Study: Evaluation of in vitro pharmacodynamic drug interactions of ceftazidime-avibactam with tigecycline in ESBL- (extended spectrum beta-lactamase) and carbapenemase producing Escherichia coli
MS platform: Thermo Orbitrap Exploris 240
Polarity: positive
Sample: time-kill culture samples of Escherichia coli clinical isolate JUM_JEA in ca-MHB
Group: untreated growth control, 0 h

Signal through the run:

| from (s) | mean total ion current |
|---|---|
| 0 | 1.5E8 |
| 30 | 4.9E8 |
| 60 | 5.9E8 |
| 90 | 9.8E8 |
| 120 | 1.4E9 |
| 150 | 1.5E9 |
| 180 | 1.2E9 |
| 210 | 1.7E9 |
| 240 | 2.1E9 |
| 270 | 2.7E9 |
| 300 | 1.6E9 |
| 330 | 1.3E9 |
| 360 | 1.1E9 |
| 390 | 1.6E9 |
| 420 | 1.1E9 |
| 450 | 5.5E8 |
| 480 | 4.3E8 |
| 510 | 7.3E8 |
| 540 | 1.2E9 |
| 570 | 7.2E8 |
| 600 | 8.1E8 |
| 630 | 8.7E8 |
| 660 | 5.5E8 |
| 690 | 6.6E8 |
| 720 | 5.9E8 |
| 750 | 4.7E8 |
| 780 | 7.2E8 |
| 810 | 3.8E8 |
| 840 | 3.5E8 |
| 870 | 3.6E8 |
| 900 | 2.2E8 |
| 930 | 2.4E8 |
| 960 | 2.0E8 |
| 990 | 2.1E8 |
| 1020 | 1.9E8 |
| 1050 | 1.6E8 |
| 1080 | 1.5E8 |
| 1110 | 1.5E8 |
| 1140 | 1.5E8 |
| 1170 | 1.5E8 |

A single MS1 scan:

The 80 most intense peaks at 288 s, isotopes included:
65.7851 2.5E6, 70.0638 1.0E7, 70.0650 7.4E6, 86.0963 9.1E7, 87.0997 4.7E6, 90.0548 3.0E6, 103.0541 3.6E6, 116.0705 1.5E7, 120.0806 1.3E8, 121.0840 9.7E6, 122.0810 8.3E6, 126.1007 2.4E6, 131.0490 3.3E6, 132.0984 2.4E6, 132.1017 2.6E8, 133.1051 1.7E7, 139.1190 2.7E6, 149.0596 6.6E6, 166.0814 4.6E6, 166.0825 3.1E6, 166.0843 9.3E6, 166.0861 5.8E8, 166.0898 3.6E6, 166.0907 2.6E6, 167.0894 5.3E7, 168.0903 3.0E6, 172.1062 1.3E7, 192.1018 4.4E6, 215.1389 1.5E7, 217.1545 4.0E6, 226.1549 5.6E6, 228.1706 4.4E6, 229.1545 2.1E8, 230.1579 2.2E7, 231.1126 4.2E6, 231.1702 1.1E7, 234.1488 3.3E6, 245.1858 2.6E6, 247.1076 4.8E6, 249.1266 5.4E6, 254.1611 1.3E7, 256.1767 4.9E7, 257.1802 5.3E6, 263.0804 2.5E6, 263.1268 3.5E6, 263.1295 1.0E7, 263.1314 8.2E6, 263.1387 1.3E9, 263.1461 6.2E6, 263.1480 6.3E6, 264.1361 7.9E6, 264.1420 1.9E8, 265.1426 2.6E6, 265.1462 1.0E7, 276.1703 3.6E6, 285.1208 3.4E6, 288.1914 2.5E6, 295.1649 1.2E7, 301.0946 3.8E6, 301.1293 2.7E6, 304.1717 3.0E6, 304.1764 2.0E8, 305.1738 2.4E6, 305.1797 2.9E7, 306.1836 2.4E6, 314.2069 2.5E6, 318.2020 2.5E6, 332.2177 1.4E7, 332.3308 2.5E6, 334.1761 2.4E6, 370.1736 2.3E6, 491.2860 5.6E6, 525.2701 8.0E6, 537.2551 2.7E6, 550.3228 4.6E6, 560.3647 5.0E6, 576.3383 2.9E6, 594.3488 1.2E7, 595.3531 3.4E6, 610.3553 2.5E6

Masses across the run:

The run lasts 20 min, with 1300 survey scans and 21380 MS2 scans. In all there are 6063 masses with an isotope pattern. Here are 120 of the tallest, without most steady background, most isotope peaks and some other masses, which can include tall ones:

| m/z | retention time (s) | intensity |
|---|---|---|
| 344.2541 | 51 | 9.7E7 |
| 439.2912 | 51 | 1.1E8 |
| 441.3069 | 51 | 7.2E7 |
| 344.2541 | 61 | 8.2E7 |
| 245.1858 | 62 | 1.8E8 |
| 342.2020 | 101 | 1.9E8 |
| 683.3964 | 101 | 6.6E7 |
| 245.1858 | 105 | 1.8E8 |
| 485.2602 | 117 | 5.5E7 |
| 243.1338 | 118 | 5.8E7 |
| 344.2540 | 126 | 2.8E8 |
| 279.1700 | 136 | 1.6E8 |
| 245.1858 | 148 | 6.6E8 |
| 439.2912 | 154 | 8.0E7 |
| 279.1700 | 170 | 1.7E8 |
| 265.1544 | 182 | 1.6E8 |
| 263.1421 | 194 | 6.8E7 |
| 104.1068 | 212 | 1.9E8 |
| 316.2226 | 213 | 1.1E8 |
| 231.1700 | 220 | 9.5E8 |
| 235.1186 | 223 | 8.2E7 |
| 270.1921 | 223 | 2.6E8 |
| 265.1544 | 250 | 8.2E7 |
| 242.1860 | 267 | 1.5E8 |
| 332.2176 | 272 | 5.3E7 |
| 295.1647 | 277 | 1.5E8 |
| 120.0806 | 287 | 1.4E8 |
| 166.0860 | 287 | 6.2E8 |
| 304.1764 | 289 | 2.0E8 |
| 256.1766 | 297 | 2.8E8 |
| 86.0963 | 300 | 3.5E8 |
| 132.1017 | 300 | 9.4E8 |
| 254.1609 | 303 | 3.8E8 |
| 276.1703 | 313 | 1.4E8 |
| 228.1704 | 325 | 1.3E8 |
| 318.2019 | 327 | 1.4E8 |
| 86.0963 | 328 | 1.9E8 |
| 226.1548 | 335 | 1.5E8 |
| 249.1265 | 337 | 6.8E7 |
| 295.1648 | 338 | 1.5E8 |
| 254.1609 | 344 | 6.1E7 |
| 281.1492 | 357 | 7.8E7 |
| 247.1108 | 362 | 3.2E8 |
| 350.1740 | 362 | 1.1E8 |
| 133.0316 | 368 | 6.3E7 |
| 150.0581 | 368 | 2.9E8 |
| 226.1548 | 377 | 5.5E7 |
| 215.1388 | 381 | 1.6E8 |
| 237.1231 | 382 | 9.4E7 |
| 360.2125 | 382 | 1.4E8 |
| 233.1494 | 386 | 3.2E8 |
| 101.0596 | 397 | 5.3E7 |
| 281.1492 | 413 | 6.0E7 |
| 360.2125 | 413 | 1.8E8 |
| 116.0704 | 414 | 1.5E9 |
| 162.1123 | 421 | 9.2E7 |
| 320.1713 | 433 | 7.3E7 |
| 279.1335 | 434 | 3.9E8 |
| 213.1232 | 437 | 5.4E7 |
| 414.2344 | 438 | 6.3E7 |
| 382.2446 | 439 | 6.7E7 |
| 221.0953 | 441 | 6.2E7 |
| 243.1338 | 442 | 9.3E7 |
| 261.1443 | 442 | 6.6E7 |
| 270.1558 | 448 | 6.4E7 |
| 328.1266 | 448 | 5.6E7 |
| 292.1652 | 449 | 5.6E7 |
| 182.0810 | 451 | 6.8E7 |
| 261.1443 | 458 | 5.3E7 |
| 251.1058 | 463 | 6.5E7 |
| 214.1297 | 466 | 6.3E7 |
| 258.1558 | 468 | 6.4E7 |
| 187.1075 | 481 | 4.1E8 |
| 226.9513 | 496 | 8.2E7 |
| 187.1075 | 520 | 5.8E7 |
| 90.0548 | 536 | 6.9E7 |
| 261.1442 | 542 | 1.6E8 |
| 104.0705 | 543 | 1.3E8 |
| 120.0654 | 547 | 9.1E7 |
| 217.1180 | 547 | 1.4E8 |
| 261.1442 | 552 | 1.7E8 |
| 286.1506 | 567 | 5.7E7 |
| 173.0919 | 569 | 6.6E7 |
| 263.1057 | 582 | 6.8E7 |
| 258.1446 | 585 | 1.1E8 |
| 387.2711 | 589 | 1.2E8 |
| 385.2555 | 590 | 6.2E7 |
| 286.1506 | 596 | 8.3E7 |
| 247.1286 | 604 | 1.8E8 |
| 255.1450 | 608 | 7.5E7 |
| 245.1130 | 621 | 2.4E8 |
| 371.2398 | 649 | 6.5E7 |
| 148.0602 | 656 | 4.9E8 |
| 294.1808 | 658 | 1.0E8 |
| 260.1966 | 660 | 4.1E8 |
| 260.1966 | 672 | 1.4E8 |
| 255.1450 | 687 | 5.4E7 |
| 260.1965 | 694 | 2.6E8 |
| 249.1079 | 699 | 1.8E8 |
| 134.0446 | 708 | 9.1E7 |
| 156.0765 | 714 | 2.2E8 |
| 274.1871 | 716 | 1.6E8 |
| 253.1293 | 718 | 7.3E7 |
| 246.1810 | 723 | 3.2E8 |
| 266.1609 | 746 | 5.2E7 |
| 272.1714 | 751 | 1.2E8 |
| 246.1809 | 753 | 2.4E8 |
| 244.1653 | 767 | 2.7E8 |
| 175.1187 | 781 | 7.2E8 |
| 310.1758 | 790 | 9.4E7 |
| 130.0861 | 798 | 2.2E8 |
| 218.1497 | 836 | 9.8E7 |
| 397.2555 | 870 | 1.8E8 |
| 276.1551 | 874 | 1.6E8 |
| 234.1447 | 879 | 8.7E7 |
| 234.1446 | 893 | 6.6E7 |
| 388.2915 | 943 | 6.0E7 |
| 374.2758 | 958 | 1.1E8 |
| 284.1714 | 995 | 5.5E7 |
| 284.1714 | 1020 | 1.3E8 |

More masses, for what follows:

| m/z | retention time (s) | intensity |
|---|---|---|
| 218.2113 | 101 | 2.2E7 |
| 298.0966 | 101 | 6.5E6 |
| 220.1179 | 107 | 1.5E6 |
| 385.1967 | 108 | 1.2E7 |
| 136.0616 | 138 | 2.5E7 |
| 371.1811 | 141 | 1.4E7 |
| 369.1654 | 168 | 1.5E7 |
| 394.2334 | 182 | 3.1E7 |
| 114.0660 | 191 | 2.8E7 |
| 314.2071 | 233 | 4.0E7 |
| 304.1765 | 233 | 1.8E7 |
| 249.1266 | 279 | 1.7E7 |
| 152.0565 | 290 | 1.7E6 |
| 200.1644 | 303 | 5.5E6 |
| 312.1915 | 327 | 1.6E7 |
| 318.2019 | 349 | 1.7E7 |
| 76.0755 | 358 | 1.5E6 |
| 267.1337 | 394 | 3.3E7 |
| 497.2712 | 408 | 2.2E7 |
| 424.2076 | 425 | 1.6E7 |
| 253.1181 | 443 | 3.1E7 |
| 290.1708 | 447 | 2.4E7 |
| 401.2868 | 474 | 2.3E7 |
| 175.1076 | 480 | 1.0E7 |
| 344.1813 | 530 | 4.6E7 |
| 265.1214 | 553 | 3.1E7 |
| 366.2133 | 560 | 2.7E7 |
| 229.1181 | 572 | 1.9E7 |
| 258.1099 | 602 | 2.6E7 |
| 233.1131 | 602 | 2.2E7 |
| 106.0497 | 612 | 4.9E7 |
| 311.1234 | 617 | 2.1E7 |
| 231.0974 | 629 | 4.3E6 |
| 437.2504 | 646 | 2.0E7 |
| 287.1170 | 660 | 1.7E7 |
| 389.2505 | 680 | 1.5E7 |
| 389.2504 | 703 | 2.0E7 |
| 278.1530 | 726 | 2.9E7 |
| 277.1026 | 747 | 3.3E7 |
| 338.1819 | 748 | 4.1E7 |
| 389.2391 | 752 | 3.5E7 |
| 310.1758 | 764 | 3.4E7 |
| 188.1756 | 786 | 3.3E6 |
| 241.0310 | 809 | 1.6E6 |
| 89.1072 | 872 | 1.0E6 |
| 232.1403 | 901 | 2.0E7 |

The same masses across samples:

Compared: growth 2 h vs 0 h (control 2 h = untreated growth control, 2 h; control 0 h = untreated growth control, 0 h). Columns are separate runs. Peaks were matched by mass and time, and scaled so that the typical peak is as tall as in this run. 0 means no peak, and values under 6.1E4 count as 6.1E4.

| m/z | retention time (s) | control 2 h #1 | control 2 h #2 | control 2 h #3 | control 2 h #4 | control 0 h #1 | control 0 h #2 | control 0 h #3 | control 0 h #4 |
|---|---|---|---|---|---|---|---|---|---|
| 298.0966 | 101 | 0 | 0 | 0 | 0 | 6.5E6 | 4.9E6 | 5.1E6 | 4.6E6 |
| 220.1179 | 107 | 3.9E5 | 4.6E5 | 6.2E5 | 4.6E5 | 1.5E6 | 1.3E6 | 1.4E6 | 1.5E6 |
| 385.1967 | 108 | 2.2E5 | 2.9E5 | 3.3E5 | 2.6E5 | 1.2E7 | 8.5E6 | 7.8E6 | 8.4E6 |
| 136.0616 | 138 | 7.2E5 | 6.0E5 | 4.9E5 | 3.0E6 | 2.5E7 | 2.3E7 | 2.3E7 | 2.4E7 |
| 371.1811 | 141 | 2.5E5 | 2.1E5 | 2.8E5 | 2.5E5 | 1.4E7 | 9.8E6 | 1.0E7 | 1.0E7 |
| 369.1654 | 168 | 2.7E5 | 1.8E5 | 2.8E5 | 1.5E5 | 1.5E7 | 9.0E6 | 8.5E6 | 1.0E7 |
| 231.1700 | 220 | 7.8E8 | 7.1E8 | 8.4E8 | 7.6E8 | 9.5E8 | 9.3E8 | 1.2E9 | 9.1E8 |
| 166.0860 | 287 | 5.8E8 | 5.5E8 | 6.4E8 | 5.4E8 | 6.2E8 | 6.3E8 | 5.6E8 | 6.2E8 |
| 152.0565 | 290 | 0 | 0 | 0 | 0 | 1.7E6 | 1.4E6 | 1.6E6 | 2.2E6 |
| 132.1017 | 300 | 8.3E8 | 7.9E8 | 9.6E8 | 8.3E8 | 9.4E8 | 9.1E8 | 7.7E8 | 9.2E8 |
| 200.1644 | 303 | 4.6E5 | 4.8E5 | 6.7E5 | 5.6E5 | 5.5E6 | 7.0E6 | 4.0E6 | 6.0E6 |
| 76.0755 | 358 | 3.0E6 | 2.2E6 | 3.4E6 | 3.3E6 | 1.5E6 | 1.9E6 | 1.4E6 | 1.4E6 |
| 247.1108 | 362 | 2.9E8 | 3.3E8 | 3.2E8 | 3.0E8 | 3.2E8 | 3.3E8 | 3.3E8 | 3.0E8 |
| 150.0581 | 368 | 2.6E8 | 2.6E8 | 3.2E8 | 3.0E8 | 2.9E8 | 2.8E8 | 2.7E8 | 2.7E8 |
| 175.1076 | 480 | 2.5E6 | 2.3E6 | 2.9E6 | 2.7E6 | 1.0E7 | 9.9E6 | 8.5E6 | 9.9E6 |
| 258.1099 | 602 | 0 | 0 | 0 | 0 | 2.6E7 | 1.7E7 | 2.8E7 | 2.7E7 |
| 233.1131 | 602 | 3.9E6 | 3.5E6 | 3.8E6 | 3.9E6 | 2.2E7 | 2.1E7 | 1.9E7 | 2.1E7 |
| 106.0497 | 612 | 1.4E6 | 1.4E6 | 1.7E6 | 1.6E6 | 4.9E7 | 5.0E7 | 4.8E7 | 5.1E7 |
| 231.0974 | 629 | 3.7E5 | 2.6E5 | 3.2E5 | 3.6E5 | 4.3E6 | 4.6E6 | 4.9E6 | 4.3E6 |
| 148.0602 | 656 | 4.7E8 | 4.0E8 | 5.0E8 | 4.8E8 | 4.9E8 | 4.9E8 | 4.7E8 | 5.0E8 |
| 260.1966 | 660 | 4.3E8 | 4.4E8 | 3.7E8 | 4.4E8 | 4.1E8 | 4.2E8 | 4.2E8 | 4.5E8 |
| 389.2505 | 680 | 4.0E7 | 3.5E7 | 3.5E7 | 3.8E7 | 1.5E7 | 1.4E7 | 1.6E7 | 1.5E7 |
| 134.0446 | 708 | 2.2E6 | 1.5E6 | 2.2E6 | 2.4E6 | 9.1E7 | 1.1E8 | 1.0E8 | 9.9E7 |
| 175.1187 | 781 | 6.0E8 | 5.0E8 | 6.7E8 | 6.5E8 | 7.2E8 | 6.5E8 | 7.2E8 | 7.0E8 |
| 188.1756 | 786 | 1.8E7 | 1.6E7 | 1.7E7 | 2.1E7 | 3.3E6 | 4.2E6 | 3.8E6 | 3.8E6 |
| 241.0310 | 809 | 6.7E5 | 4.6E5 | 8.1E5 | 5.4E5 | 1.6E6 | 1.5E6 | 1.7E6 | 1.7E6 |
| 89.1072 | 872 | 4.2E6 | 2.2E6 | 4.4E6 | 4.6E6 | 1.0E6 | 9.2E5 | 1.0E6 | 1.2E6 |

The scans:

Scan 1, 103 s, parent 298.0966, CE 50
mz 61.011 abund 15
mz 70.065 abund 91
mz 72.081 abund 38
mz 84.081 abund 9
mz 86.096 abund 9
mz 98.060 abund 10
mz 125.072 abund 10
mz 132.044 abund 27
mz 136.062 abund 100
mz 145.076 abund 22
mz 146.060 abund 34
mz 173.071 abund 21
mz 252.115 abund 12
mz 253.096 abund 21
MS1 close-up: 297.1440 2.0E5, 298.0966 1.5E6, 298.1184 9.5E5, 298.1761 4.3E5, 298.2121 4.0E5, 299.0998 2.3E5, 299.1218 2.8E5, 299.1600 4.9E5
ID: [M+H]+ of C11H15N5O3S; a weak lead is 5'-methylthioadenosine, CSCC1OC(n2cnc3c(N)ncnc32)C(O)C1O or something close to it. Confidence 0.69. The spectrum may be mixed.
Ranked candidates for C11H15N5O3S [M+H]+:
  5'-methylthioadenosine, CSCC1OC(n2cnc3c(N)ncnc32)C(O)C1O, p=0.34
  CSC1C(O)C(CO)OC1n1cnc2c(N)ncnc21, p=0.04
  none of these, p=0.62
Peaks:
  61.011 C2H5S+
  70.065 C4H8N+
  72.081 C4H10N+
  84.081 C5H10N+
  86.096 C5H12N+
  98.060 C5H8NO+
  125.072 C6H9N2O+ (C5H7N3O2S lost)
  132.044 C8H6NO+ (C3H10N4O2S lost)
  136.062 C5H6N5+ (C6H10O3S lost)
  145.076 C9H9N2+ (C2H7N3O3S lost)
  146.060 C9H8NO+ (C2H8N4O2S lost)
  173.071 C10H9N2O+ (CH7N3O2S lost)

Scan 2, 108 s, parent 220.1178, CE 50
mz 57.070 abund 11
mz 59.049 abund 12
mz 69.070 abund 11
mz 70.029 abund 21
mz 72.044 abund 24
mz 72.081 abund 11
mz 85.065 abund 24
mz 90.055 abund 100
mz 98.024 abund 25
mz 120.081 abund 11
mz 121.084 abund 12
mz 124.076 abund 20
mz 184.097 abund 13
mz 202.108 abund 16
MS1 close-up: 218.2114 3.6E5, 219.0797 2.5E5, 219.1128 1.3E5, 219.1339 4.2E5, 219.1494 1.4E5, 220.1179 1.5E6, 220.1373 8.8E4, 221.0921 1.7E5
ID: Formula C9H17NO5, ion [M+H]+. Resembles pantothenic acid (CC(C)(CO)C(O)C(=O)NCCC(=O)O) but not peak for peak; possibly an isomer.
Peaks:
  57.070 C4H9+ (C5H9NO5 lost)
  59.049 C3H7O+ (C6H11NO4 lost)
  69.070 C5H9+ (C4H9NO5 lost)
  70.029 C3H4NO+ (C6H14O4 lost)
  72.044 C3H6NO+ (C6H12O4 lost)
  85.065 C5H9O+ (C4H9NO4 lost)
  90.055 C3H8NO2+ (C6H10O3 lost)
  98.024 C4H4NO2+
  124.076 C7H10NO+
  184.097 C9H14NO3+ (2 H2O lost)
  202.108 C9H16NO4+ (H2O lost)

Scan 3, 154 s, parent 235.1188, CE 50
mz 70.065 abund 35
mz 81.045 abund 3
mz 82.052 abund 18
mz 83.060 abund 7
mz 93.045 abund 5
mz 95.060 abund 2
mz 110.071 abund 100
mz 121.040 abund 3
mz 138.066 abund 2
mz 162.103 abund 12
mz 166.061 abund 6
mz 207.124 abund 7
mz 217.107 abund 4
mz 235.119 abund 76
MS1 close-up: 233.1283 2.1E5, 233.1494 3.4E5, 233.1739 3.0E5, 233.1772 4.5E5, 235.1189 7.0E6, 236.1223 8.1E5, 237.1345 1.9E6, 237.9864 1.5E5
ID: [M+H]+, C11H14N4O2, O=C1NC(Cc2cnc[nH]2)C(=O)N2CCCC12, Cyclo(his-pro) [level 2].
Peaks:
  70.065 C4H8N+ (C7H7N3O2 lost)
  81.045 C4H5N2+ (C7H10N2O2 lost)
  83.060 C4H7N2+ (C7H8N2O2 lost)
  93.045 C5H5N2+ (C6H10N2O2 lost)
  95.060 C5H7N2+ (C6H8N2O2 lost)
  110.071 C5H8N3+ (C6H7NO2 lost)
  121.040 C6H5N2O+ (C5H10N2O lost)
  138.066 C6H8N3O+ (C5H7NO lost)
  162.103 C9H12N3+ (C2H3NO2 lost)
  166.061 C7H8N3O2+ (C4H7N lost)
  207.124 C10H15N4O+ (CO lost)
  217.107 C11H13N4O+ (H2O lost)
  235.119 precursor

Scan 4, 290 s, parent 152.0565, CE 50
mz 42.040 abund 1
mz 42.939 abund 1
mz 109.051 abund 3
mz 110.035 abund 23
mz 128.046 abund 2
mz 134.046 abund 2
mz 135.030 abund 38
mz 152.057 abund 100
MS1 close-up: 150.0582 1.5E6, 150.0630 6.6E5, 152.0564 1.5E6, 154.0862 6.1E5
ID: Level 2: guanine | C5H5N5O | [M+H]+ | Nc1nc(=O)c2[nH]cnc2[nH]1.
Peaks:
  109.051 C4H5N4+ (HNCO lost)
  110.035 C4H4N3O+ (CH2N2 lost)
  134.046 C5H4N5+ (H2O lost)
  135.030 C5H3N4O+ (NH3 lost)
  152.057 precursor

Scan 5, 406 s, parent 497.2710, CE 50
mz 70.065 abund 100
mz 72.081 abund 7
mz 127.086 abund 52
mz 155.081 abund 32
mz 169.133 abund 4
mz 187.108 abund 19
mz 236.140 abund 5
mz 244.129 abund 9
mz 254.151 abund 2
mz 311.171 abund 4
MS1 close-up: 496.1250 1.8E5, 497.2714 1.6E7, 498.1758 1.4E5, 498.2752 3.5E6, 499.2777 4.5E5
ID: [M+H]+ of C22H36N6O7; a weak lead is CC(NC(=O)C1CCCN1C(=O)CNC(=O)C(NC(=O)C1CCCN1C(=O)CN)C(C)C)C(=O)O or something close to it. Confidence 0.55.
Peaks:
  70.065 C4H8N+
  72.081 C4H10N+
  127.086 C6H11N2O+
  155.081 C7H11N2O2+
  187.108 C8H15N2O3+
  236.140 C12H18N3O2+
  244.129 C10H18N3O4+

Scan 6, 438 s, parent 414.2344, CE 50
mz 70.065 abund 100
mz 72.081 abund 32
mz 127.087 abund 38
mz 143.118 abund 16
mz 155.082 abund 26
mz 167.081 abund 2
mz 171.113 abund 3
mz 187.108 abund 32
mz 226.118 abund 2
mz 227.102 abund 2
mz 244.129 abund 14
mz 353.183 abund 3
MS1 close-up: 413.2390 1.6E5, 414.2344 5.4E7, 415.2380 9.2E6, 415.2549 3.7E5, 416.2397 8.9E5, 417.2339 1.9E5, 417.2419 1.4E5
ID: [M+H]+ of C18H31N5O6; a weak lead is CC(N)C(=O)NC(C(=O)NCC(=O)N1CCCC1C(=O)NC(C)C(=O)O)C(C)C or something close to it. Confidence 0.51. Likely class: Polypeptides.
Ranked candidates for C18H31N5O6 [M+H]+:
  CC(N)C(=O)NC(C(=O)NCC(=O)N1CCCC1C(=O)NC(C)C(=O)O)C(C)C, p=0.39
  CC(NC(=O)C1CCCN1C(=O)CNC(=O)C(C)NC(=O)C(N)C(C)C)C(=O)O (in silico), p=0.03
  none of these, p=0.58
Peaks:
  70.065 C4H8N+
  72.081 C4H10N+
  127.087 C6H11N2O+
  143.118 C7H15N2O+
  155.082 C7H11N2O2+
  187.108 C8H15N2O3+
  244.129 C10H18N3O4+ (C8H14N2O2 lost)

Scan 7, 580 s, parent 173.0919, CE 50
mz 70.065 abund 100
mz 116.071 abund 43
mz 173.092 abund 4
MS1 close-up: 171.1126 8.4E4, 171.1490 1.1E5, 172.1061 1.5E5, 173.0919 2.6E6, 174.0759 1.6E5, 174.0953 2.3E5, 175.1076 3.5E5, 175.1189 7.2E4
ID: [M+H]+ of C7H12N2O3: Glycyl-L-proline, NCC(=O)N1CCCC1C(=O)O, or an isomer much like it. Confidence 0.95.
Peaks:
  70.065 C4H8N+ (C3H5NO3 lost)
  116.071 C5H10NO2+ (C2H3NO lost)
  173.092 precursor

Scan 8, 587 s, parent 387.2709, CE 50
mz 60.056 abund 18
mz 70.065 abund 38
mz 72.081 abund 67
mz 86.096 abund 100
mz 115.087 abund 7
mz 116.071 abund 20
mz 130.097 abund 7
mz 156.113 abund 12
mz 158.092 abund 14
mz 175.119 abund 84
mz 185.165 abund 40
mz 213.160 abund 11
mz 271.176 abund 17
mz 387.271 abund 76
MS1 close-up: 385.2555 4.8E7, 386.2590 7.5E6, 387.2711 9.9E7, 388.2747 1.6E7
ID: [M+H]+ of C17H34N6O4; a weak lead is VIR, CCC(C)C(NC(=O)C(N)C(C)C)C(=O)NC(CCCN=C(N)N)C(=O)O or something close to it. Confidence 0.52. Likely class: Polypeptides.
Ranked candidates for C17H34N6O4 [M+H]+:
  VIR, CCC(C)C(NC(=O)C(N)C(C)C)C(=O)NC(CCCN=C(N)N)C(=O)O, p=0.18
  valylleucylarginine, CC(C)CC(NC(=O)C(N)C(C)C)C(=O)NC(CCCN=C(N)N)C(=O)O, p=0.10
  none of these, p=0.72
Peaks:
  70.065 C4H8N+
  72.081 C4H10N+
  86.096 C5H12N+
  115.087 C5H11N2O+
  116.071 C5H10NO2+
  130.097 C5H12N3O+
  156.113 C7H14N3O+
  158.092 C6H12N3O2+
  175.119 C6H15N4O2+
  185.165 C10H21N2O+
  213.160 C11H21N2O2+ (C6H14N4O2 lost)
  271.176 C12H23N4O3+ (C5H12N2O lost)
  387.271 precursor

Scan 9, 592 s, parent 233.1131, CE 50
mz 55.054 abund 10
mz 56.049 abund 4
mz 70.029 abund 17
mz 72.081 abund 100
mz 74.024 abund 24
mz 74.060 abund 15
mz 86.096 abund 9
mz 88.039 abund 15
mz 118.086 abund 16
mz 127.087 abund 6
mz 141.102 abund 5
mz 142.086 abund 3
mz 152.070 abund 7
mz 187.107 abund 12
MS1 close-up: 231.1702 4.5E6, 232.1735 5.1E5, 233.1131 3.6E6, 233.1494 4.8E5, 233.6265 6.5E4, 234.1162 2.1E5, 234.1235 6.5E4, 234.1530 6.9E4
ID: Tentative: Aspartyl-Valine (C9H16N2O5, [M+H]+), CC(C)C(NC(=O)C(N)CC(=O)O)C(=O)O, or a close isomer.
Peaks:
  70.029 C3H4NO+ (C6H13NO4 lost)
  72.081 C4H10N+ (C5H7NO5 lost)
  74.024 C2H4NO2+ (C7H13NO3 lost)
  118.086 C5H12NO2+ (C4H5NO3 lost)
  141.102 C7H13N2O+ (C2H4O4 lost)
  187.107 C8H15N2O3+ (CH2O2 lost)

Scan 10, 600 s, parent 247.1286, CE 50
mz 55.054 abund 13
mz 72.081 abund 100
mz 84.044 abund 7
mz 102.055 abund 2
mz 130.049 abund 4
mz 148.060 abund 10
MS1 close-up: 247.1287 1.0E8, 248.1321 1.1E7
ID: Level 2: Val-Glu | C10H18N2O5 | [M+H]+ | O=C(O)CCC(NC(=O)C(N)C(C)C)C(=O)O.
Peaks:
  55.054 C4H7+ (C6H12N2O5 lost)
  72.081 C4H10N+ valine immonium
  84.044 C4H6NO+ (C6H13NO4 lost)
  102.055 C4H8NO2+ (C6H11NO3 lost)
  130.049 C5H8NO3+ (C5H11NO2 lost)
  148.060 C5H10NO4+ (piece *NC(CCC(=O)O)C(=O)O)

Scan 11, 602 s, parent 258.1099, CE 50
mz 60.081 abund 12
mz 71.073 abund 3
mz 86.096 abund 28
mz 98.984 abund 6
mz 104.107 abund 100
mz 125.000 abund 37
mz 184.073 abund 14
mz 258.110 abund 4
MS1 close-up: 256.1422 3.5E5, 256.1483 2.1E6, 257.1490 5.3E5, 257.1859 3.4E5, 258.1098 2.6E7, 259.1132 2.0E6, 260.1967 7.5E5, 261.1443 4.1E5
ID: [M+H]+ of Glycero-3-phosphocholine (C8H20NO6P); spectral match. C[N+](C)(C)CCOP(=O)([O-])OCC(O)CO.
Peaks:
  60.081 C3H10N+ (C5H11O6P lost)
  86.096 C5H12N+ (C3H9O6P lost)
  98.984 H4O4P+ (C8H17NO2 lost)
  104.107 C5H14NO+ (C3H7O5P lost)
  125.000 C2H6O4P+ (C6H15NO2 lost)
  184.073 C5H15NO4P+ (C3H6O2 lost)
  258.110 precursor

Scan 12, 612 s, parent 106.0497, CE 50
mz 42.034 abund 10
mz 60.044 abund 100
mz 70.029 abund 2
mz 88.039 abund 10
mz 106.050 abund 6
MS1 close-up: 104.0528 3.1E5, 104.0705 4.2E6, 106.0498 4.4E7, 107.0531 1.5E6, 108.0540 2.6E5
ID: [M+H]+ of C3H7NO3, probably SERINE, NC(CO)C(=O)O. Confidence 0.72.
Ranked candidates for C3H7NO3 [M+H]+:
  SERINE, NC(CO)C(=O)O, p=0.72
  none of these, p=0.28
Peaks:
  42.034 C2H4N+ (CH2O2 + H2O lost)
  60.044 C2H6NO+ (CH2O2 lost)
  88.039 C3H6NO2+ (H2O lost)
  106.050 precursor

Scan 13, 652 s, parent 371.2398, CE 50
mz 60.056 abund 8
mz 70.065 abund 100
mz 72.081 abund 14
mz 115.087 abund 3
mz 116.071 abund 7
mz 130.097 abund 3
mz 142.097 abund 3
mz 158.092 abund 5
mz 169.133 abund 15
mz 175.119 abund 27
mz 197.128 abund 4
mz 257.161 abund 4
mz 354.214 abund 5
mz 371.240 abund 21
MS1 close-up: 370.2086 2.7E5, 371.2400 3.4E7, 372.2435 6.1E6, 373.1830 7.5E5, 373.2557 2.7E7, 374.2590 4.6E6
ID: [M+H]+ of C16H30N6O4; a weak lead is prolylvalylarginine, CC(C)C(NC(=O)C1CCCN1)C(=O)NC(CCCN=C(N)N)C(=O)O or something close to it. Confidence 0.66. Likely class: Polypeptides.
Peaks:
  70.065 C4H8N+
  72.081 C4H10N+
  116.071 C5H10NO2+
  158.092 C6H12N3O2+
  169.133 C9H17N2O+
  175.119 C6H15N4O2+ (C10H16N2O2 lost)
  197.128 C10H17N2O2+ (C6H14N4O2 lost)
  257.161 C11H21N4O3+ (C5H10N2O lost)
  354.214 C16H28N5O4+ (NH3 lost)
  371.240 precursor

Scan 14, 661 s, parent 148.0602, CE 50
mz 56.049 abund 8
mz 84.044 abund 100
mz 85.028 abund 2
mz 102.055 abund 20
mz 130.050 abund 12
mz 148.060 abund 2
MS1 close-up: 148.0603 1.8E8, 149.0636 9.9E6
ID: glutamic acid, C5H9NO4, [M+H]+, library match (level 2). SMILES NC(CCC(=O)O)C(=O)O.
Peaks:
  56.049 C3H6N+ (C2H4O4 lost)
  84.044 C4H6NO+ (CH2O2 + H2O lost)
  85.028 C4H5O2+ (CH5NO2 lost)
  102.055 C4H8NO2+ (CH2O2 lost)
  130.050 C5H8NO3+ (H2O lost)
  148.060 precursor

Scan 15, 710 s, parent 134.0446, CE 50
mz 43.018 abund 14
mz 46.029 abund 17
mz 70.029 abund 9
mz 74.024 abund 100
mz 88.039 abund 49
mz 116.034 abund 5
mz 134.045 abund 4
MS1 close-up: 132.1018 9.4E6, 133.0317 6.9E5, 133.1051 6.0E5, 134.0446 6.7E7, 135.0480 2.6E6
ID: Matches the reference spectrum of Aspartic acid. Formula C4H7NO4, ion [M+H]+, structure NC(CC(=O)O)C(=O)O.
Peaks:
  43.018 C2H3O+ (C2H5NO3 lost)
  46.029 CH4NO+ (C3H4O3 lost)
  70.029 C3H4NO+ (CH2O2 + H2O lost)
  74.024 C2H4NO2+ (C2H4O2 lost)
  88.039 C3H6NO2+ (CH2O2 lost)
  116.034 C4H6NO3+ (H2O lost)
  134.045 precursor

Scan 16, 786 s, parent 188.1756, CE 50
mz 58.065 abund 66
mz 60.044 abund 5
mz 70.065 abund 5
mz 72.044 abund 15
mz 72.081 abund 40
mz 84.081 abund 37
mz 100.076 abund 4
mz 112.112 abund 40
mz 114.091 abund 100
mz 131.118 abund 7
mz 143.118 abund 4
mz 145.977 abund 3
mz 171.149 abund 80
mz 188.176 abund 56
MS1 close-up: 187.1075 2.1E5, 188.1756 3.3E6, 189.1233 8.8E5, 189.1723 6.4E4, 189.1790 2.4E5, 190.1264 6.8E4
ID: C9H21N3O, seen as [M+H]+. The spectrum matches N8-Acetylspermidine, CC(O)=NCCCCNCCCN (MSI level 2).
Peaks:
  58.065 C3H8N+ (C6H14N2O lost)
  60.044 C2H6NO+ (C7H16N2 lost)
  70.065 C4H8N+ (C5H14N2O lost)
  72.044 C3H6NO+ (C6H16N2 lost)
  72.081 C4H10N+ (C5H12N2O lost)
  84.081 C5H10N+ (C4H12N2O lost)
  100.076 C5H10NO+ (piece *CCCN=C(C)O)
  112.112 C7H14N+ (C2H8N2O lost)
  114.091 C6H12NO+ (piece *CCCCN=C(C)O)
  131.118 C6H15N2O+ (piece *NCCCCN=C(C)O)
  143.118 C7H15N2O+ (C2H7N lost)
  171.149 C9H19N2O+ (NH3 lost)
  188.176 precursor

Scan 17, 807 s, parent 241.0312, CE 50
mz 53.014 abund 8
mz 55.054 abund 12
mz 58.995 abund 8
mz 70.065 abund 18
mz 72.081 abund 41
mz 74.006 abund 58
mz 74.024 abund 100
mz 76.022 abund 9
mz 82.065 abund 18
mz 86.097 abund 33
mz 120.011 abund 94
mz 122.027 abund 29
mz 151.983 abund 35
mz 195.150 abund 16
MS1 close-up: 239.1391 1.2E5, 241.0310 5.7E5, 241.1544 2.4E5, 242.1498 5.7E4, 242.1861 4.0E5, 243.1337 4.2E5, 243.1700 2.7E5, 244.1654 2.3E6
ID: Formula C6H12N2O4S2, ion [M+H]+. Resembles Cystine (NC(CSSCC(N)C(=O)O)C(=O)O) but not peak for peak; possibly an isomer.
Peaks:
  74.006 C2H4NS+ (C4H9NO4S lost)
  74.024 C2H4NO2+ (C4H9NO2S2 lost)
  76.022 C2H6NS+ (C4H7NO4S lost)
  120.011 C3H6NO2S+ (C3H7NO2S lost)
  122.027 C3H8NO2S+ (C3H5NO2S lost)
  151.983 C3H6NO2S2+ (C3H7NO2 lost)

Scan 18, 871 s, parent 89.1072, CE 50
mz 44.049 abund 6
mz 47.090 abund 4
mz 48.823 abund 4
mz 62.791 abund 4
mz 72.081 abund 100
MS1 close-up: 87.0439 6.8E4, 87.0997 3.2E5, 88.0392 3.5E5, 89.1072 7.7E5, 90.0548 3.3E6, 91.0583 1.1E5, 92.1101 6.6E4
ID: [M+H]+ of C4H12N2; best candidate, uncertain: Putrescine, NCCCCN. Confidence 0.66. Likely class: Organonitrogen compounds.
Ranked candidates for C4H12N2 [M+H]+:
  Putrescine, NCCCCN, p=0.66
  N-Ethylethylenediamine, CCNCCN, p=0.11
  none of these, p=0.23
Peaks:
  44.049 C2H6N+ (C2H7N lost)
  72.081 C4H10N+ (NH3 lost)

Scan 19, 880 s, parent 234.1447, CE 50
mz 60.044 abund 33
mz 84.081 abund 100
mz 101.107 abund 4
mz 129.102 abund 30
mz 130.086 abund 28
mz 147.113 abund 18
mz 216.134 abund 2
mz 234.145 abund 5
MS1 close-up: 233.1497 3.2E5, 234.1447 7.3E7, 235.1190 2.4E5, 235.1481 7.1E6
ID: Likely Seryl-lysine, NCCCCC(NC(=O)C(N)CO)C(=O)O or a close isomer (C9H19N3O4, [M+H]+). Confidence 0.78. Likely class: Carboxylic acids and derivatives.
Peaks:
  60.044 C2H6NO+ (C7H14N2O3 lost)
  84.081 C5H10N+ (C4H10N2O4 lost)
  129.102 C6H13N2O+ (C3H7NO3 lost)
  130.086 C6H12NO2+ (C3H8N2O2 lost)
  147.113 C6H15N2O2+ (C3H5NO2 lost)
  234.145 precursor

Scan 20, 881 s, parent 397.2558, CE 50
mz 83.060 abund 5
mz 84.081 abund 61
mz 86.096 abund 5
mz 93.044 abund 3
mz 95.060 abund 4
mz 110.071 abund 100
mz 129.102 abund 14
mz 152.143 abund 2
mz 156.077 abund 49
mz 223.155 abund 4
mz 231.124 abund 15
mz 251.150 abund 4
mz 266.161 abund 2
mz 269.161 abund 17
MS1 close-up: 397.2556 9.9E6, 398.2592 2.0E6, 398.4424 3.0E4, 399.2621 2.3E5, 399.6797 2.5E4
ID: [M+H]+ of C18H32N6O4; a weak lead is CC(C)CC(NC(=O)C(Cc1cnc[nH]1)NC(=O)C(N)CCCCN)C(=O)O or something close to it. Confidence 0.53.
Peaks:
  83.060 C4H7N2+
  84.081 C5H10N+
  86.096 C5H12N+
  95.060 C5H7N2+
  110.071 C5H8N3+
  129.102 C6H13N2O+
  156.077 C6H10N3O2+
  269.161 C12H21N4O3+ (C6H12N2O lost)

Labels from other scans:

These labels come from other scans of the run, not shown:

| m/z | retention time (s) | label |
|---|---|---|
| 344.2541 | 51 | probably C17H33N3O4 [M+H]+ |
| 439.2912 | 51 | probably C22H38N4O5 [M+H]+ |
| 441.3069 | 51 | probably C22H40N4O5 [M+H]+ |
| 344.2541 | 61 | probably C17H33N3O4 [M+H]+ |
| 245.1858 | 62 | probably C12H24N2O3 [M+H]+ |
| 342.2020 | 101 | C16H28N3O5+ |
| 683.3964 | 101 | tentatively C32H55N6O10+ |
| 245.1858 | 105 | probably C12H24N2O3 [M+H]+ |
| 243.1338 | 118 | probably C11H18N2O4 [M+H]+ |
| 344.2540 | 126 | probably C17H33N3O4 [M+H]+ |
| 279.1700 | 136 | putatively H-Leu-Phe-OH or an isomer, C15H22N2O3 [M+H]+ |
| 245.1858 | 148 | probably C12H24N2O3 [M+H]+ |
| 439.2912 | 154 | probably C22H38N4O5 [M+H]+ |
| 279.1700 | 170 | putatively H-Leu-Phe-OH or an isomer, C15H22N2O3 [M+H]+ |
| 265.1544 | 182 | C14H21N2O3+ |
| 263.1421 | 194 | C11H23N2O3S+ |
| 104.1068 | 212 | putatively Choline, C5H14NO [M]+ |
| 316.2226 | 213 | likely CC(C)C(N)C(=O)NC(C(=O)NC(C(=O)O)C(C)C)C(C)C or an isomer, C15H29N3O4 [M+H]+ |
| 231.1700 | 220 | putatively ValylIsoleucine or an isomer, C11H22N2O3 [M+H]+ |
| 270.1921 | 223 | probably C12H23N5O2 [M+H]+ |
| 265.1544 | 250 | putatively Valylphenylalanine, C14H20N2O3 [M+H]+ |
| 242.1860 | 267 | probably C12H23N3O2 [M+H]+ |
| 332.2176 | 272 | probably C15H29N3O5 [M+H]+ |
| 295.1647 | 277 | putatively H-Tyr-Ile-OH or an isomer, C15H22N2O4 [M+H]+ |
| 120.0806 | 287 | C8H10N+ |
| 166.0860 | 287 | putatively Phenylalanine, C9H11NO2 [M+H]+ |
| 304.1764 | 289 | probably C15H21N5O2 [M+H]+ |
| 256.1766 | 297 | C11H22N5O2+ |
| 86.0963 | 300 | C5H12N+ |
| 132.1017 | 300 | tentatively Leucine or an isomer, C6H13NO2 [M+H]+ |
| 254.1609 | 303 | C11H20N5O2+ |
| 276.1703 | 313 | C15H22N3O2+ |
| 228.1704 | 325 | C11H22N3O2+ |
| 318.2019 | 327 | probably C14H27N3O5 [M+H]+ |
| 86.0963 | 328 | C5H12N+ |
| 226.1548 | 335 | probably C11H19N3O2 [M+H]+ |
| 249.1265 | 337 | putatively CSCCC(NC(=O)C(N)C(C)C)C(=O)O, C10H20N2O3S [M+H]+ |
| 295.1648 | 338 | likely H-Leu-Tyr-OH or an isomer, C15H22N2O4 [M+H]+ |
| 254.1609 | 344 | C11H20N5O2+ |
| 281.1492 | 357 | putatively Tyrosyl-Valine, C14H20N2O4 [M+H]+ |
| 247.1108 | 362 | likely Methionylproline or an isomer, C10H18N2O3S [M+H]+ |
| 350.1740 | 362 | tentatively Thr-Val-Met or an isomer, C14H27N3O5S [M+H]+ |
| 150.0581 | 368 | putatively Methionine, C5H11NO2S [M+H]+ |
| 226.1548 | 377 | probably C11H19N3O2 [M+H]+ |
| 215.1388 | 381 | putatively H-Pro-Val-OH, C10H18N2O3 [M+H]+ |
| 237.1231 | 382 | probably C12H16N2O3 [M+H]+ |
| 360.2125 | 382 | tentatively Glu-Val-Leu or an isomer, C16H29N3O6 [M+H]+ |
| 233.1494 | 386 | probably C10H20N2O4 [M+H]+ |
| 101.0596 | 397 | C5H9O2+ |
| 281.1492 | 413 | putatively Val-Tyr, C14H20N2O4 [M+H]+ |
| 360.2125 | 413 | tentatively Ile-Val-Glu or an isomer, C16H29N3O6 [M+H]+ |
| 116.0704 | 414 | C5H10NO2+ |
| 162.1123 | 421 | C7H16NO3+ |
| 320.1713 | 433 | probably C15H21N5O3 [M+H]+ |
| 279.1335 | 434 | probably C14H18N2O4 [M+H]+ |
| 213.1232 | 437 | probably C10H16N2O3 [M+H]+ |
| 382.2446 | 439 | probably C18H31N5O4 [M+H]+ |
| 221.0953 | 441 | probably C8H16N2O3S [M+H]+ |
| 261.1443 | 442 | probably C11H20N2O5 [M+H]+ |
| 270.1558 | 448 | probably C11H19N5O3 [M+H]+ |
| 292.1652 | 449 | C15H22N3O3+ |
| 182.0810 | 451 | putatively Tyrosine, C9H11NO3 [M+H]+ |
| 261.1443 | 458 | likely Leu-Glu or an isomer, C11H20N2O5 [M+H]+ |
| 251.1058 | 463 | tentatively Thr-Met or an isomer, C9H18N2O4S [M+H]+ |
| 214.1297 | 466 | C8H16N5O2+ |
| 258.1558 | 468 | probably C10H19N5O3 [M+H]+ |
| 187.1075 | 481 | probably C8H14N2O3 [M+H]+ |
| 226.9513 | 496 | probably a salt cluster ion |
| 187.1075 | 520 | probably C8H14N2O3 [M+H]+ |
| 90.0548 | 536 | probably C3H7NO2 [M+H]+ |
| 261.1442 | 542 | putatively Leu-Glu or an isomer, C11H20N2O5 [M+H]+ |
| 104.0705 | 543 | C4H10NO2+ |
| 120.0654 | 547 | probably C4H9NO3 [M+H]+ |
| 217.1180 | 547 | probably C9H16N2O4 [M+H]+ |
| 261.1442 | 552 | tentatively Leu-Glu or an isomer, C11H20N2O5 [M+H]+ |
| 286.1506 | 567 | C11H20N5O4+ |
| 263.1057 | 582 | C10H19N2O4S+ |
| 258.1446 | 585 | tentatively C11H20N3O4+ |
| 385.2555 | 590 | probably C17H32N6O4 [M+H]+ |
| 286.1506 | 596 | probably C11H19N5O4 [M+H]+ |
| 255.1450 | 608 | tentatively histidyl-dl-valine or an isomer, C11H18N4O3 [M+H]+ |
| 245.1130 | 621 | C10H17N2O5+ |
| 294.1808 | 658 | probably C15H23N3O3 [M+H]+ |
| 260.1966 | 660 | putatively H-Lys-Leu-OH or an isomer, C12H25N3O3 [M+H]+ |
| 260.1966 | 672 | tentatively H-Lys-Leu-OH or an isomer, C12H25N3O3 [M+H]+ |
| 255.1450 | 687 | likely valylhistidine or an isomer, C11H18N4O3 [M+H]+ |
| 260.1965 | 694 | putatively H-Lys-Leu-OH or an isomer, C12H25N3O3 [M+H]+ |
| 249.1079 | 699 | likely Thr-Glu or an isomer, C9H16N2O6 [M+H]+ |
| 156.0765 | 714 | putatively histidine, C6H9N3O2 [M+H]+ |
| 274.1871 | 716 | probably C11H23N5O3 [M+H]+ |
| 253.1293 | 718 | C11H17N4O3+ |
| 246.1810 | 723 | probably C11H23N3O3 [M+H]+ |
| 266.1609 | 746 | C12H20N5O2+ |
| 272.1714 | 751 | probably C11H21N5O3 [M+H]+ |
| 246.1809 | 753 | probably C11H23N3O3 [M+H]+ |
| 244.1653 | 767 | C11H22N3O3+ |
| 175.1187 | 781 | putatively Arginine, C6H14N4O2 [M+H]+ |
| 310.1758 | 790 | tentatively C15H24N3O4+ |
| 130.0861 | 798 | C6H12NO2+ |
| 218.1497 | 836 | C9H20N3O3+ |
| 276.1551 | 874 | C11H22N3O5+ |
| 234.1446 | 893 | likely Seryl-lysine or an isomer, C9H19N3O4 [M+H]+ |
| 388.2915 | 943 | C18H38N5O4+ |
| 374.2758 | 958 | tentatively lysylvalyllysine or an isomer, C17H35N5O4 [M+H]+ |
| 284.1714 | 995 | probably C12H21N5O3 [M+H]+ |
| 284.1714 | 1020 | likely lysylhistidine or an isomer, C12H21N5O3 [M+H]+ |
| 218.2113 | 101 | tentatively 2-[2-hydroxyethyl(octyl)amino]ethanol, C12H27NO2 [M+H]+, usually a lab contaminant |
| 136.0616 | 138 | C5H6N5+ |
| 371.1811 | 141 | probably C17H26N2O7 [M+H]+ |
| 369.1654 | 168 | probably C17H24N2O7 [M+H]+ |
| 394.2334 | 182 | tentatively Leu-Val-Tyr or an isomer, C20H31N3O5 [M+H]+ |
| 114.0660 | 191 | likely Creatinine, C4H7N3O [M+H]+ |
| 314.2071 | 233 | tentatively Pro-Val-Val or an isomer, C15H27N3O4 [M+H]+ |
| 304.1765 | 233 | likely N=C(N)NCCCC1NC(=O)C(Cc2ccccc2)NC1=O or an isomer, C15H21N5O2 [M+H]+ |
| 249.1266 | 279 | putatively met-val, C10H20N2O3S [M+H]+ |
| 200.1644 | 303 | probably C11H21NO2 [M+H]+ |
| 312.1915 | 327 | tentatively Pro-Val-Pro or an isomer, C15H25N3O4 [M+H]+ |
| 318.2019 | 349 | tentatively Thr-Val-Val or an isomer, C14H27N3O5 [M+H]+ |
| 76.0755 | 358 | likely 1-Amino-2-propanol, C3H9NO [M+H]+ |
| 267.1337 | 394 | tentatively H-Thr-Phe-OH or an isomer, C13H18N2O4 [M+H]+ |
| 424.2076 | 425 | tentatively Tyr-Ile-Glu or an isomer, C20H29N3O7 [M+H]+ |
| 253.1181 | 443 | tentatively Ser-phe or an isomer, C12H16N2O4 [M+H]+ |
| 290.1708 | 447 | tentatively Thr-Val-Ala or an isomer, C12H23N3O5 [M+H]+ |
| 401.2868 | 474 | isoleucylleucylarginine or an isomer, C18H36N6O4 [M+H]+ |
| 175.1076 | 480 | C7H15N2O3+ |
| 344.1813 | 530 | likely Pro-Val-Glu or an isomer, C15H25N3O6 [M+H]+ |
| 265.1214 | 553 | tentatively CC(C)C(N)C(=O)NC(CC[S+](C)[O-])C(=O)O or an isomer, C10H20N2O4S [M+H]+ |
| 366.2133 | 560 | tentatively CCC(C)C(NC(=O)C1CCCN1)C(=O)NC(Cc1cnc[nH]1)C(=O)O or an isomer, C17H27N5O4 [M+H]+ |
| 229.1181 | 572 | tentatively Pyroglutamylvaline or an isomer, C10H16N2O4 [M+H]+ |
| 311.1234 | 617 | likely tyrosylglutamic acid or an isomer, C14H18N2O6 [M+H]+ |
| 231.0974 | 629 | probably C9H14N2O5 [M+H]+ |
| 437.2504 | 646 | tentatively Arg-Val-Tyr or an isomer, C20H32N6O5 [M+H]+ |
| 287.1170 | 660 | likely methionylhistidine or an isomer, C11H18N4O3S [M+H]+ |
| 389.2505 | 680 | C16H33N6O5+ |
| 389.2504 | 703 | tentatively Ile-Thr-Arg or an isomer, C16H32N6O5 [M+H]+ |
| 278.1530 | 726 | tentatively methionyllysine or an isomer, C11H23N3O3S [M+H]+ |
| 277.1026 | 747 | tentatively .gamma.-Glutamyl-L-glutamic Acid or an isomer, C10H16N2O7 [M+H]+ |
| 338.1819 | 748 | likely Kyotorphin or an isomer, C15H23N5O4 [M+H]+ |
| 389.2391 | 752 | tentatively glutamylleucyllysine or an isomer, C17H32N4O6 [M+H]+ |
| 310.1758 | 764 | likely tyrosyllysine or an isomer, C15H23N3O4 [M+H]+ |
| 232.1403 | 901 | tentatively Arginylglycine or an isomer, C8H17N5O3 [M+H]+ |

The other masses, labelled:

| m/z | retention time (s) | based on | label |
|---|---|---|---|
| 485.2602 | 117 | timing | probably [2M+H]+ of the molecule that gives 243.1338 (C11H18N2O4) |
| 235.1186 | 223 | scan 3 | putatively Cyclo(his-pro), C11H14N4O2 [M+H]+ |
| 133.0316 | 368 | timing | probably [M+H-NH3]+ of the molecule that gives 150.0581 (putatively Methionine) |
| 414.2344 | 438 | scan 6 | tentatively CC(N)C(=O)NC(C(=O)NCC(=O)N1CCCC1C(=O)NC(C)C(=O)O)C(C)C or an isomer, C18H31N5O6 [M+H]+ |
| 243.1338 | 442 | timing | probably [M+H-H2O]+ of the molecule that gives 261.1443 (C11H20N2O5) |
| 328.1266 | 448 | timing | probably [M+K]+ of the molecule that gives 290.1708 (tentatively Thr-Val-Ala or an isomer) |
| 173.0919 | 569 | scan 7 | Glycyl-L-proline or an isomer, C7H12N2O3 [M+H]+ |
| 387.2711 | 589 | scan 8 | tentatively VIR or an isomer, C17H34N6O4 [M+H]+ |
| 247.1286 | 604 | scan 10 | putatively Val-Glu, C10H18N2O5 [M+H]+ |
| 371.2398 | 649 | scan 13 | tentatively prolylvalylarginine or an isomer, C16H30N6O4 [M+H]+ |
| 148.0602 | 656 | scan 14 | putatively glutamic acid, C5H9NO4 [M+H]+ |
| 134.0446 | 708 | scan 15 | putatively Aspartic acid, C4H7NO4 [M+H]+ |
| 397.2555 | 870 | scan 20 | tentatively CC(C)CC(NC(=O)C(Cc1cnc[nH]1)NC(=O)C(N)CCCCN)C(=O)O or an isomer, C18H32N6O4 [M+H]+ |
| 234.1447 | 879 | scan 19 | likely Seryl-lysine or an isomer, C9H19N3O4 [M+H]+ |
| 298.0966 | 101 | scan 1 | tentatively 5'-methylthioadenosine or an isomer, C11H15N5O3S [M+H]+ (the spectrum may be mixed) |
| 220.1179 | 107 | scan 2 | tentatively pantothenic acid or an isomer, C9H17NO5 [M+H]+ |
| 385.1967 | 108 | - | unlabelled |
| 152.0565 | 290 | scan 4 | putatively guanine, C5H5N5O [M+H]+ |
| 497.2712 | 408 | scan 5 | tentatively CC(NC(=O)C1CCCN1C(=O)CNC(=O)C(NC(=O)C1CCCN1C(=O)CN)C(C)C)C(=O)O or an isomer, C22H36N6O7 [M+H]+ |
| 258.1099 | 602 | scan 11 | putatively Glycero-3-phosphocholine, C8H20NO6P [M+H]+ |
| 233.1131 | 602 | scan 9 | tentatively Aspartyl-Valine or an isomer, C9H16N2O5 [M+H]+ |
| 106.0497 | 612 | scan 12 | likely SERINE, C3H7NO3 [M+H]+ |
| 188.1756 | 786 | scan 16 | putatively N8-Acetylspermidine, C9H21N3O [M+H]+ |
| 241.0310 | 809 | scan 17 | tentatively Cystine or an isomer, C6H12N2O4S2 [M+H]+ |
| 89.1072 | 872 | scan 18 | tentatively Putrescine, C4H12N2 [M+H]+ |

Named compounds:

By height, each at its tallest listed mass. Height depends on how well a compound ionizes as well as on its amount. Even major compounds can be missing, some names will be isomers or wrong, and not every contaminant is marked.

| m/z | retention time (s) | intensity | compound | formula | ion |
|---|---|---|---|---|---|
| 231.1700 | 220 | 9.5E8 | putatively ValylIsoleucine or an isomer | C11H22N2O3 | [M+H]+ |
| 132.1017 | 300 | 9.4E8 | tentatively Leucine or an isomer | C6H13NO2 | [M+H]+ |
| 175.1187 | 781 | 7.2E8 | putatively Arginine | C6H14N4O2 | [M+H]+ |
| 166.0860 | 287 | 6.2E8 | putatively Phenylalanine | C9H11NO2 | [M+H]+ |
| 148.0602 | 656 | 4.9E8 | putatively glutamic acid | C5H9NO4 | [M+H]+ |
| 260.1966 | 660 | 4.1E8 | putatively H-Lys-Leu-OH or an isomer | C12H25N3O3 | [M+H]+ |
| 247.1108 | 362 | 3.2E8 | likely Methionylproline or an isomer | C10H18N2O3S | [M+H]+ |
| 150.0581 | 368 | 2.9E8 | putatively Methionine | C5H11NO2S | [M+H]+ |
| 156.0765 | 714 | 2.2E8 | putatively histidine | C6H9N3O2 | [M+H]+ |
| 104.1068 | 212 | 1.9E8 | putatively Choline | C5H14NO | [M]+ |
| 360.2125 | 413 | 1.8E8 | tentatively Ile-Val-Glu or an isomer | C16H29N3O6 | [M+H]+ |
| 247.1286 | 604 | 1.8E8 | putatively Val-Glu | C10H18N2O5 | [M+H]+ |
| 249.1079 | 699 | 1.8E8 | likely Thr-Glu or an isomer | C9H16N2O6 | [M+H]+ |
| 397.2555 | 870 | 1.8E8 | tentatively CC(C)CC(NC(=O)C(Cc1cnc[nH]1)NC(=O)C(N)CCCCN)C(=O)O or an isomer | C18H32N6O4 | [M+H]+ |
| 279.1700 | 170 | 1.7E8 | putatively H-Leu-Phe-OH or an isomer | C15H22N2O3 | [M+H]+ |
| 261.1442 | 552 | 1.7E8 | tentatively Leu-Glu or an isomer | C11H20N2O5 | [M+H]+ |
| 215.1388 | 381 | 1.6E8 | putatively H-Pro-Val-OH | C10H18N2O3 | [M+H]+ |
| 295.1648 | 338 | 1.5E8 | likely H-Leu-Tyr-OH or an isomer | C15H22N2O4 | [M+H]+ |
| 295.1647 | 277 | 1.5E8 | putatively H-Tyr-Ile-OH or an isomer | C15H22N2O4 | [M+H]+ |
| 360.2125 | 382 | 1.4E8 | tentatively Glu-Val-Leu or an isomer | C16H29N3O6 | [M+H]+ |
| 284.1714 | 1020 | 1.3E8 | likely lysylhistidine or an isomer | C12H21N5O3 | [M+H]+ |
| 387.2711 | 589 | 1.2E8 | tentatively VIR or an isomer | C17H34N6O4 | [M+H]+ |
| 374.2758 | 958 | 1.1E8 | tentatively lysylvalyllysine or an isomer | C17H35N5O4 | [M+H]+ |
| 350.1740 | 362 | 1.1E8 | tentatively Thr-Val-Met or an isomer | C14H27N3O5S | [M+H]+ |
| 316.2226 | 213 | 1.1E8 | likely CC(C)C(N)C(=O)NC(C(=O)NC(C(=O)O)C(C)C)C(C)C or an isomer | C15H29N3O4 | [M+H]+ |
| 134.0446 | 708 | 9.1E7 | putatively Aspartic acid | C4H7NO4 | [M+H]+ |
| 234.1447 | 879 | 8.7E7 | likely Seryl-lysine or an isomer | C9H19N3O4 | [M+H]+ |
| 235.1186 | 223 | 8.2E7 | putatively Cyclo(his-pro) | C11H14N4O2 | [M+H]+ |
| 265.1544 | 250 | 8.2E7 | putatively Valylphenylalanine | C14H20N2O3 | [M+H]+ |
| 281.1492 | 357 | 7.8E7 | putatively Tyrosyl-Valine | C14H20N2O4 | [M+H]+ |
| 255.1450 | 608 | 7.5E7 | tentatively histidyl-dl-valine or an isomer | C11H18N4O3 | [M+H]+ |
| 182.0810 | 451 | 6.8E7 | putatively Tyrosine | C9H11NO3 | [M+H]+ |
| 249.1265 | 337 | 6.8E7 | putatively CSCCC(NC(=O)C(N)C(C)C)C(=O)O | C10H20N2O3S | [M+H]+ |
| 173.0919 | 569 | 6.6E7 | Glycyl-L-proline or an isomer | C7H12N2O3 | [M+H]+ |
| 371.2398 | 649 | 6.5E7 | tentatively prolylvalylarginine or an isomer | C16H30N6O4 | [M+H]+ |
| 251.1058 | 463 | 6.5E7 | tentatively Thr-Met or an isomer | C9H18N2O4S | [M+H]+ |
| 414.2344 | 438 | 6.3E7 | tentatively CC(N)C(=O)NC(C(=O)NCC(=O)N1CCCC1C(=O)NC(C)C(=O)O)C(C)C or an isomer | C18H31N5O6 | [M+H]+ |
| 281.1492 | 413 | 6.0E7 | putatively Val-Tyr | C14H20N2O4 | [M+H]+ |
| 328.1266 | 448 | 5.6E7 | tentatively Thr-Val-Ala or an isomer | C12H23N3O5 | probably [M+K]+ |
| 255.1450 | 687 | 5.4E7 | likely valylhistidine or an isomer | C11H18N4O3 | [M+H]+ |
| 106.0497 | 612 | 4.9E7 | likely SERINE | C3H7NO3 | [M+H]+ |
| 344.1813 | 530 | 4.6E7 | likely Pro-Val-Glu or an isomer | C15H25N3O6 | [M+H]+ |
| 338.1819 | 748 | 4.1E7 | likely Kyotorphin or an isomer | C15H23N5O4 | [M+H]+ |
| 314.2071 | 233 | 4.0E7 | tentatively Pro-Val-Val or an isomer | C15H27N3O4 | [M+H]+ |
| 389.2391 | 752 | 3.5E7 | tentatively glutamylleucyllysine or an isomer | C17H32N4O6 | [M+H]+ |
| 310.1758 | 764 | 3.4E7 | likely tyrosyllysine or an isomer | C15H23N3O4 | [M+H]+ |
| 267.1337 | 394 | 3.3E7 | tentatively H-Thr-Phe-OH or an isomer | C13H18N2O4 | [M+H]+ |
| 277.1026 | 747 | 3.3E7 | tentatively .gamma.-Glutamyl-L-glutamic Acid or an isomer | C10H16N2O7 | [M+H]+ |
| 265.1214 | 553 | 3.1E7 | tentatively CC(C)C(N)C(=O)NC(CC[S+](C)[O-])C(=O)O or an isomer | C10H20N2O4S | [M+H]+ |
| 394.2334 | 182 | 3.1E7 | tentatively Leu-Val-Tyr or an isomer | C20H31N3O5 | [M+H]+ |
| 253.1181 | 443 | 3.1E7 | tentatively Ser-phe or an isomer | C12H16N2O4 | [M+H]+ |
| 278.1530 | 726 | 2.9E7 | tentatively methionyllysine or an isomer | C11H23N3O3S | [M+H]+ |
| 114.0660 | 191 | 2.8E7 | likely Creatinine | C4H7N3O | [M+H]+ |
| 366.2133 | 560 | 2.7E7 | tentatively CCC(C)C(NC(=O)C1CCCN1)C(=O)NC(Cc1cnc[nH]1)C(=O)O or an isomer | C17H27N5O4 | [M+H]+ |
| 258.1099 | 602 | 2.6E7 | putatively Glycero-3-phosphocholine | C8H20NO6P | [M+H]+ |
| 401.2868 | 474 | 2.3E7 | isoleucylleucylarginine or an isomer | C18H36N6O4 | [M+H]+ |
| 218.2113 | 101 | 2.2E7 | tentatively 2-[2-hydroxyethyl(octyl)amino]ethanol, usually a lab contaminant | C12H27NO2 | [M+H]+ |
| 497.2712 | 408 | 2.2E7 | tentatively CC(NC(=O)C1CCCN1C(=O)CNC(=O)C(NC(=O)C1CCCN1C(=O)CN)C(C)C)C(=O)O or an isomer | C22H36N6O7 | [M+H]+ |
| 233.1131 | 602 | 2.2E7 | tentatively Aspartyl-Valine or an isomer | C9H16N2O5 | [M+H]+ |
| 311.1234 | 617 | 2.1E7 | likely tyrosylglutamic acid or an isomer | C14H18N2O6 | [M+H]+ |
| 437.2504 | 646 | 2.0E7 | tentatively Arg-Val-Tyr or an isomer | C20H32N6O5 | [M+H]+ |
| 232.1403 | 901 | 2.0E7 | tentatively Arginylglycine or an isomer | C8H17N5O3 | [M+H]+ |
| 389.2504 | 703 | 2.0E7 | tentatively Ile-Thr-Arg or an isomer | C16H32N6O5 | [M+H]+ |
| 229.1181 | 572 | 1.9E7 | tentatively Pyroglutamylvaline or an isomer | C10H16N2O4 | [M+H]+ |
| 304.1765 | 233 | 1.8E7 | likely N=C(N)NCCCC1NC(=O)C(Cc2ccccc2)NC1=O or an isomer | C15H21N5O2 | [M+H]+ |
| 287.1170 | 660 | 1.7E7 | likely methionylhistidine or an isomer | C11H18N4O3S | [M+H]+ |
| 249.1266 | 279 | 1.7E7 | putatively met-val | C10H20N2O3S | [M+H]+ |
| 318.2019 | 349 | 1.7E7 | tentatively Thr-Val-Val or an isomer | C14H27N3O5 | [M+H]+ |
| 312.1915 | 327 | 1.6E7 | tentatively Pro-Val-Pro or an isomer | C15H25N3O4 | [M+H]+ |
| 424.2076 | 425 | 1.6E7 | tentatively Tyr-Ile-Glu or an isomer | C20H29N3O7 | [M+H]+ |

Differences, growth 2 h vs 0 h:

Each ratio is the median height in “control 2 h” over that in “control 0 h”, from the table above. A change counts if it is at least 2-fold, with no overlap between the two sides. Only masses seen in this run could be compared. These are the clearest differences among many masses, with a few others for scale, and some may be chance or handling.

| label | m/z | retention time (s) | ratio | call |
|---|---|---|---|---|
| putatively N8-Acetylspermidine, C9H21N3O [M+H]+ | 188.1756 | 786 | 4.6 | more in control 2 h |
| tentatively Putrescine, C4H12N2 [M+H]+ | 89.1072 | 872 | 4.3 | more in control 2 h |
| C16H33N6O5+ | 389.2505 | 680 | 2.4 | more in control 2 h |
| likely 1-Amino-2-propanol, C3H9NO [M+H]+ | 76.0755 | 358 | 2.2 | more in control 2 h |
| putatively H-Lys-Leu-OH or an isomer, C12H25N3O3 [M+H]+ | 260.1966 | 660 | 1 | not clearly different |
| putatively Methionine, C5H11NO2S [M+H]+ | 150.0581 | 368 | 1 | not clearly different |
| putatively glutamic acid, C5H9NO4 [M+H]+ | 148.0602 | 656 | 0.97 | not clearly different |
| likely Methionylproline or an isomer, C10H18N2O3S [M+H]+ | 247.1108 | 362 | 0.95 | not clearly different |
| putatively Phenylalanine, C9H11NO2 [M+H]+ | 166.0860 | 287 | 0.91 | not clearly different |
| tentatively Leucine or an isomer, C6H13NO2 [M+H]+ | 132.1017 | 300 | 0.91 | not clearly different |
| putatively Arginine, C6H14N4O2 [M+H]+ | 175.1187 | 781 | 0.88 | not clearly different |
| putatively ValylIsoleucine or an isomer, C11H22N2O3 [M+H]+ | 231.1700 | 220 | 0.82 | not clearly different |
| tentatively Cystine or an isomer, C6H12N2O4S2 [M+H]+ | 241.0310 | 809 | 0.37 | less in control 2 h |
| tentatively pantothenic acid or an isomer, C9H17NO5 [M+H]+ | 220.1179 | 107 | 0.32 | less in control 2 h |
| C7H15N2O3+ | 175.1076 | 480 | 0.26 | less in control 2 h |
| tentatively Aspartyl-Valine or an isomer, C9H16N2O5 [M+H]+ | 233.1131 | 602 | 0.18 | less in control 2 h |
| probably C11H21NO2 [M+H]+ | 200.1644 | 303 | 0.09 | less in control 2 h |
| probably C9H14N2O5 [M+H]+ | 231.0974 | 629 | 0.076 | less in control 2 h |
| putatively guanine, C5H5N5O [M+H]+ | 152.0565 | 290 | under 0.037 | less in control 2 h, where it was not detected |
| unlabelled | 385.1967 | 108 | 0.033 | less in control 2 h |
| likely SERINE, C3H7NO3 [M+H]+ | 106.0497 | 612 | 0.03 | less in control 2 h |
| C5H6N5+ | 136.0616 | 138 | 0.028 | less in control 2 h |
| probably C17H26N2O7 [M+H]+ | 371.1811 | 141 | 0.025 | less in control 2 h |
| probably C17H24N2O7 [M+H]+ | 369.1654 | 168 | 0.024 | less in control 2 h |
| putatively Aspartic acid, C4H7NO4 [M+H]+ | 134.0446 | 708 | 0.022 | less in control 2 h |
| tentatively 5'-methylthioadenosine or an isomer, C11H15N5O3S [M+H]+ (the spectrum may be mixed) | 298.0966 | 101 | under 0.012 | less in control 2 h, where it was not detected |
| putatively Glycero-3-phosphocholine, C8H20NO6P [M+H]+ | 258.1099 | 602 | under 0.0023 | less in control 2 h, where it was not detected |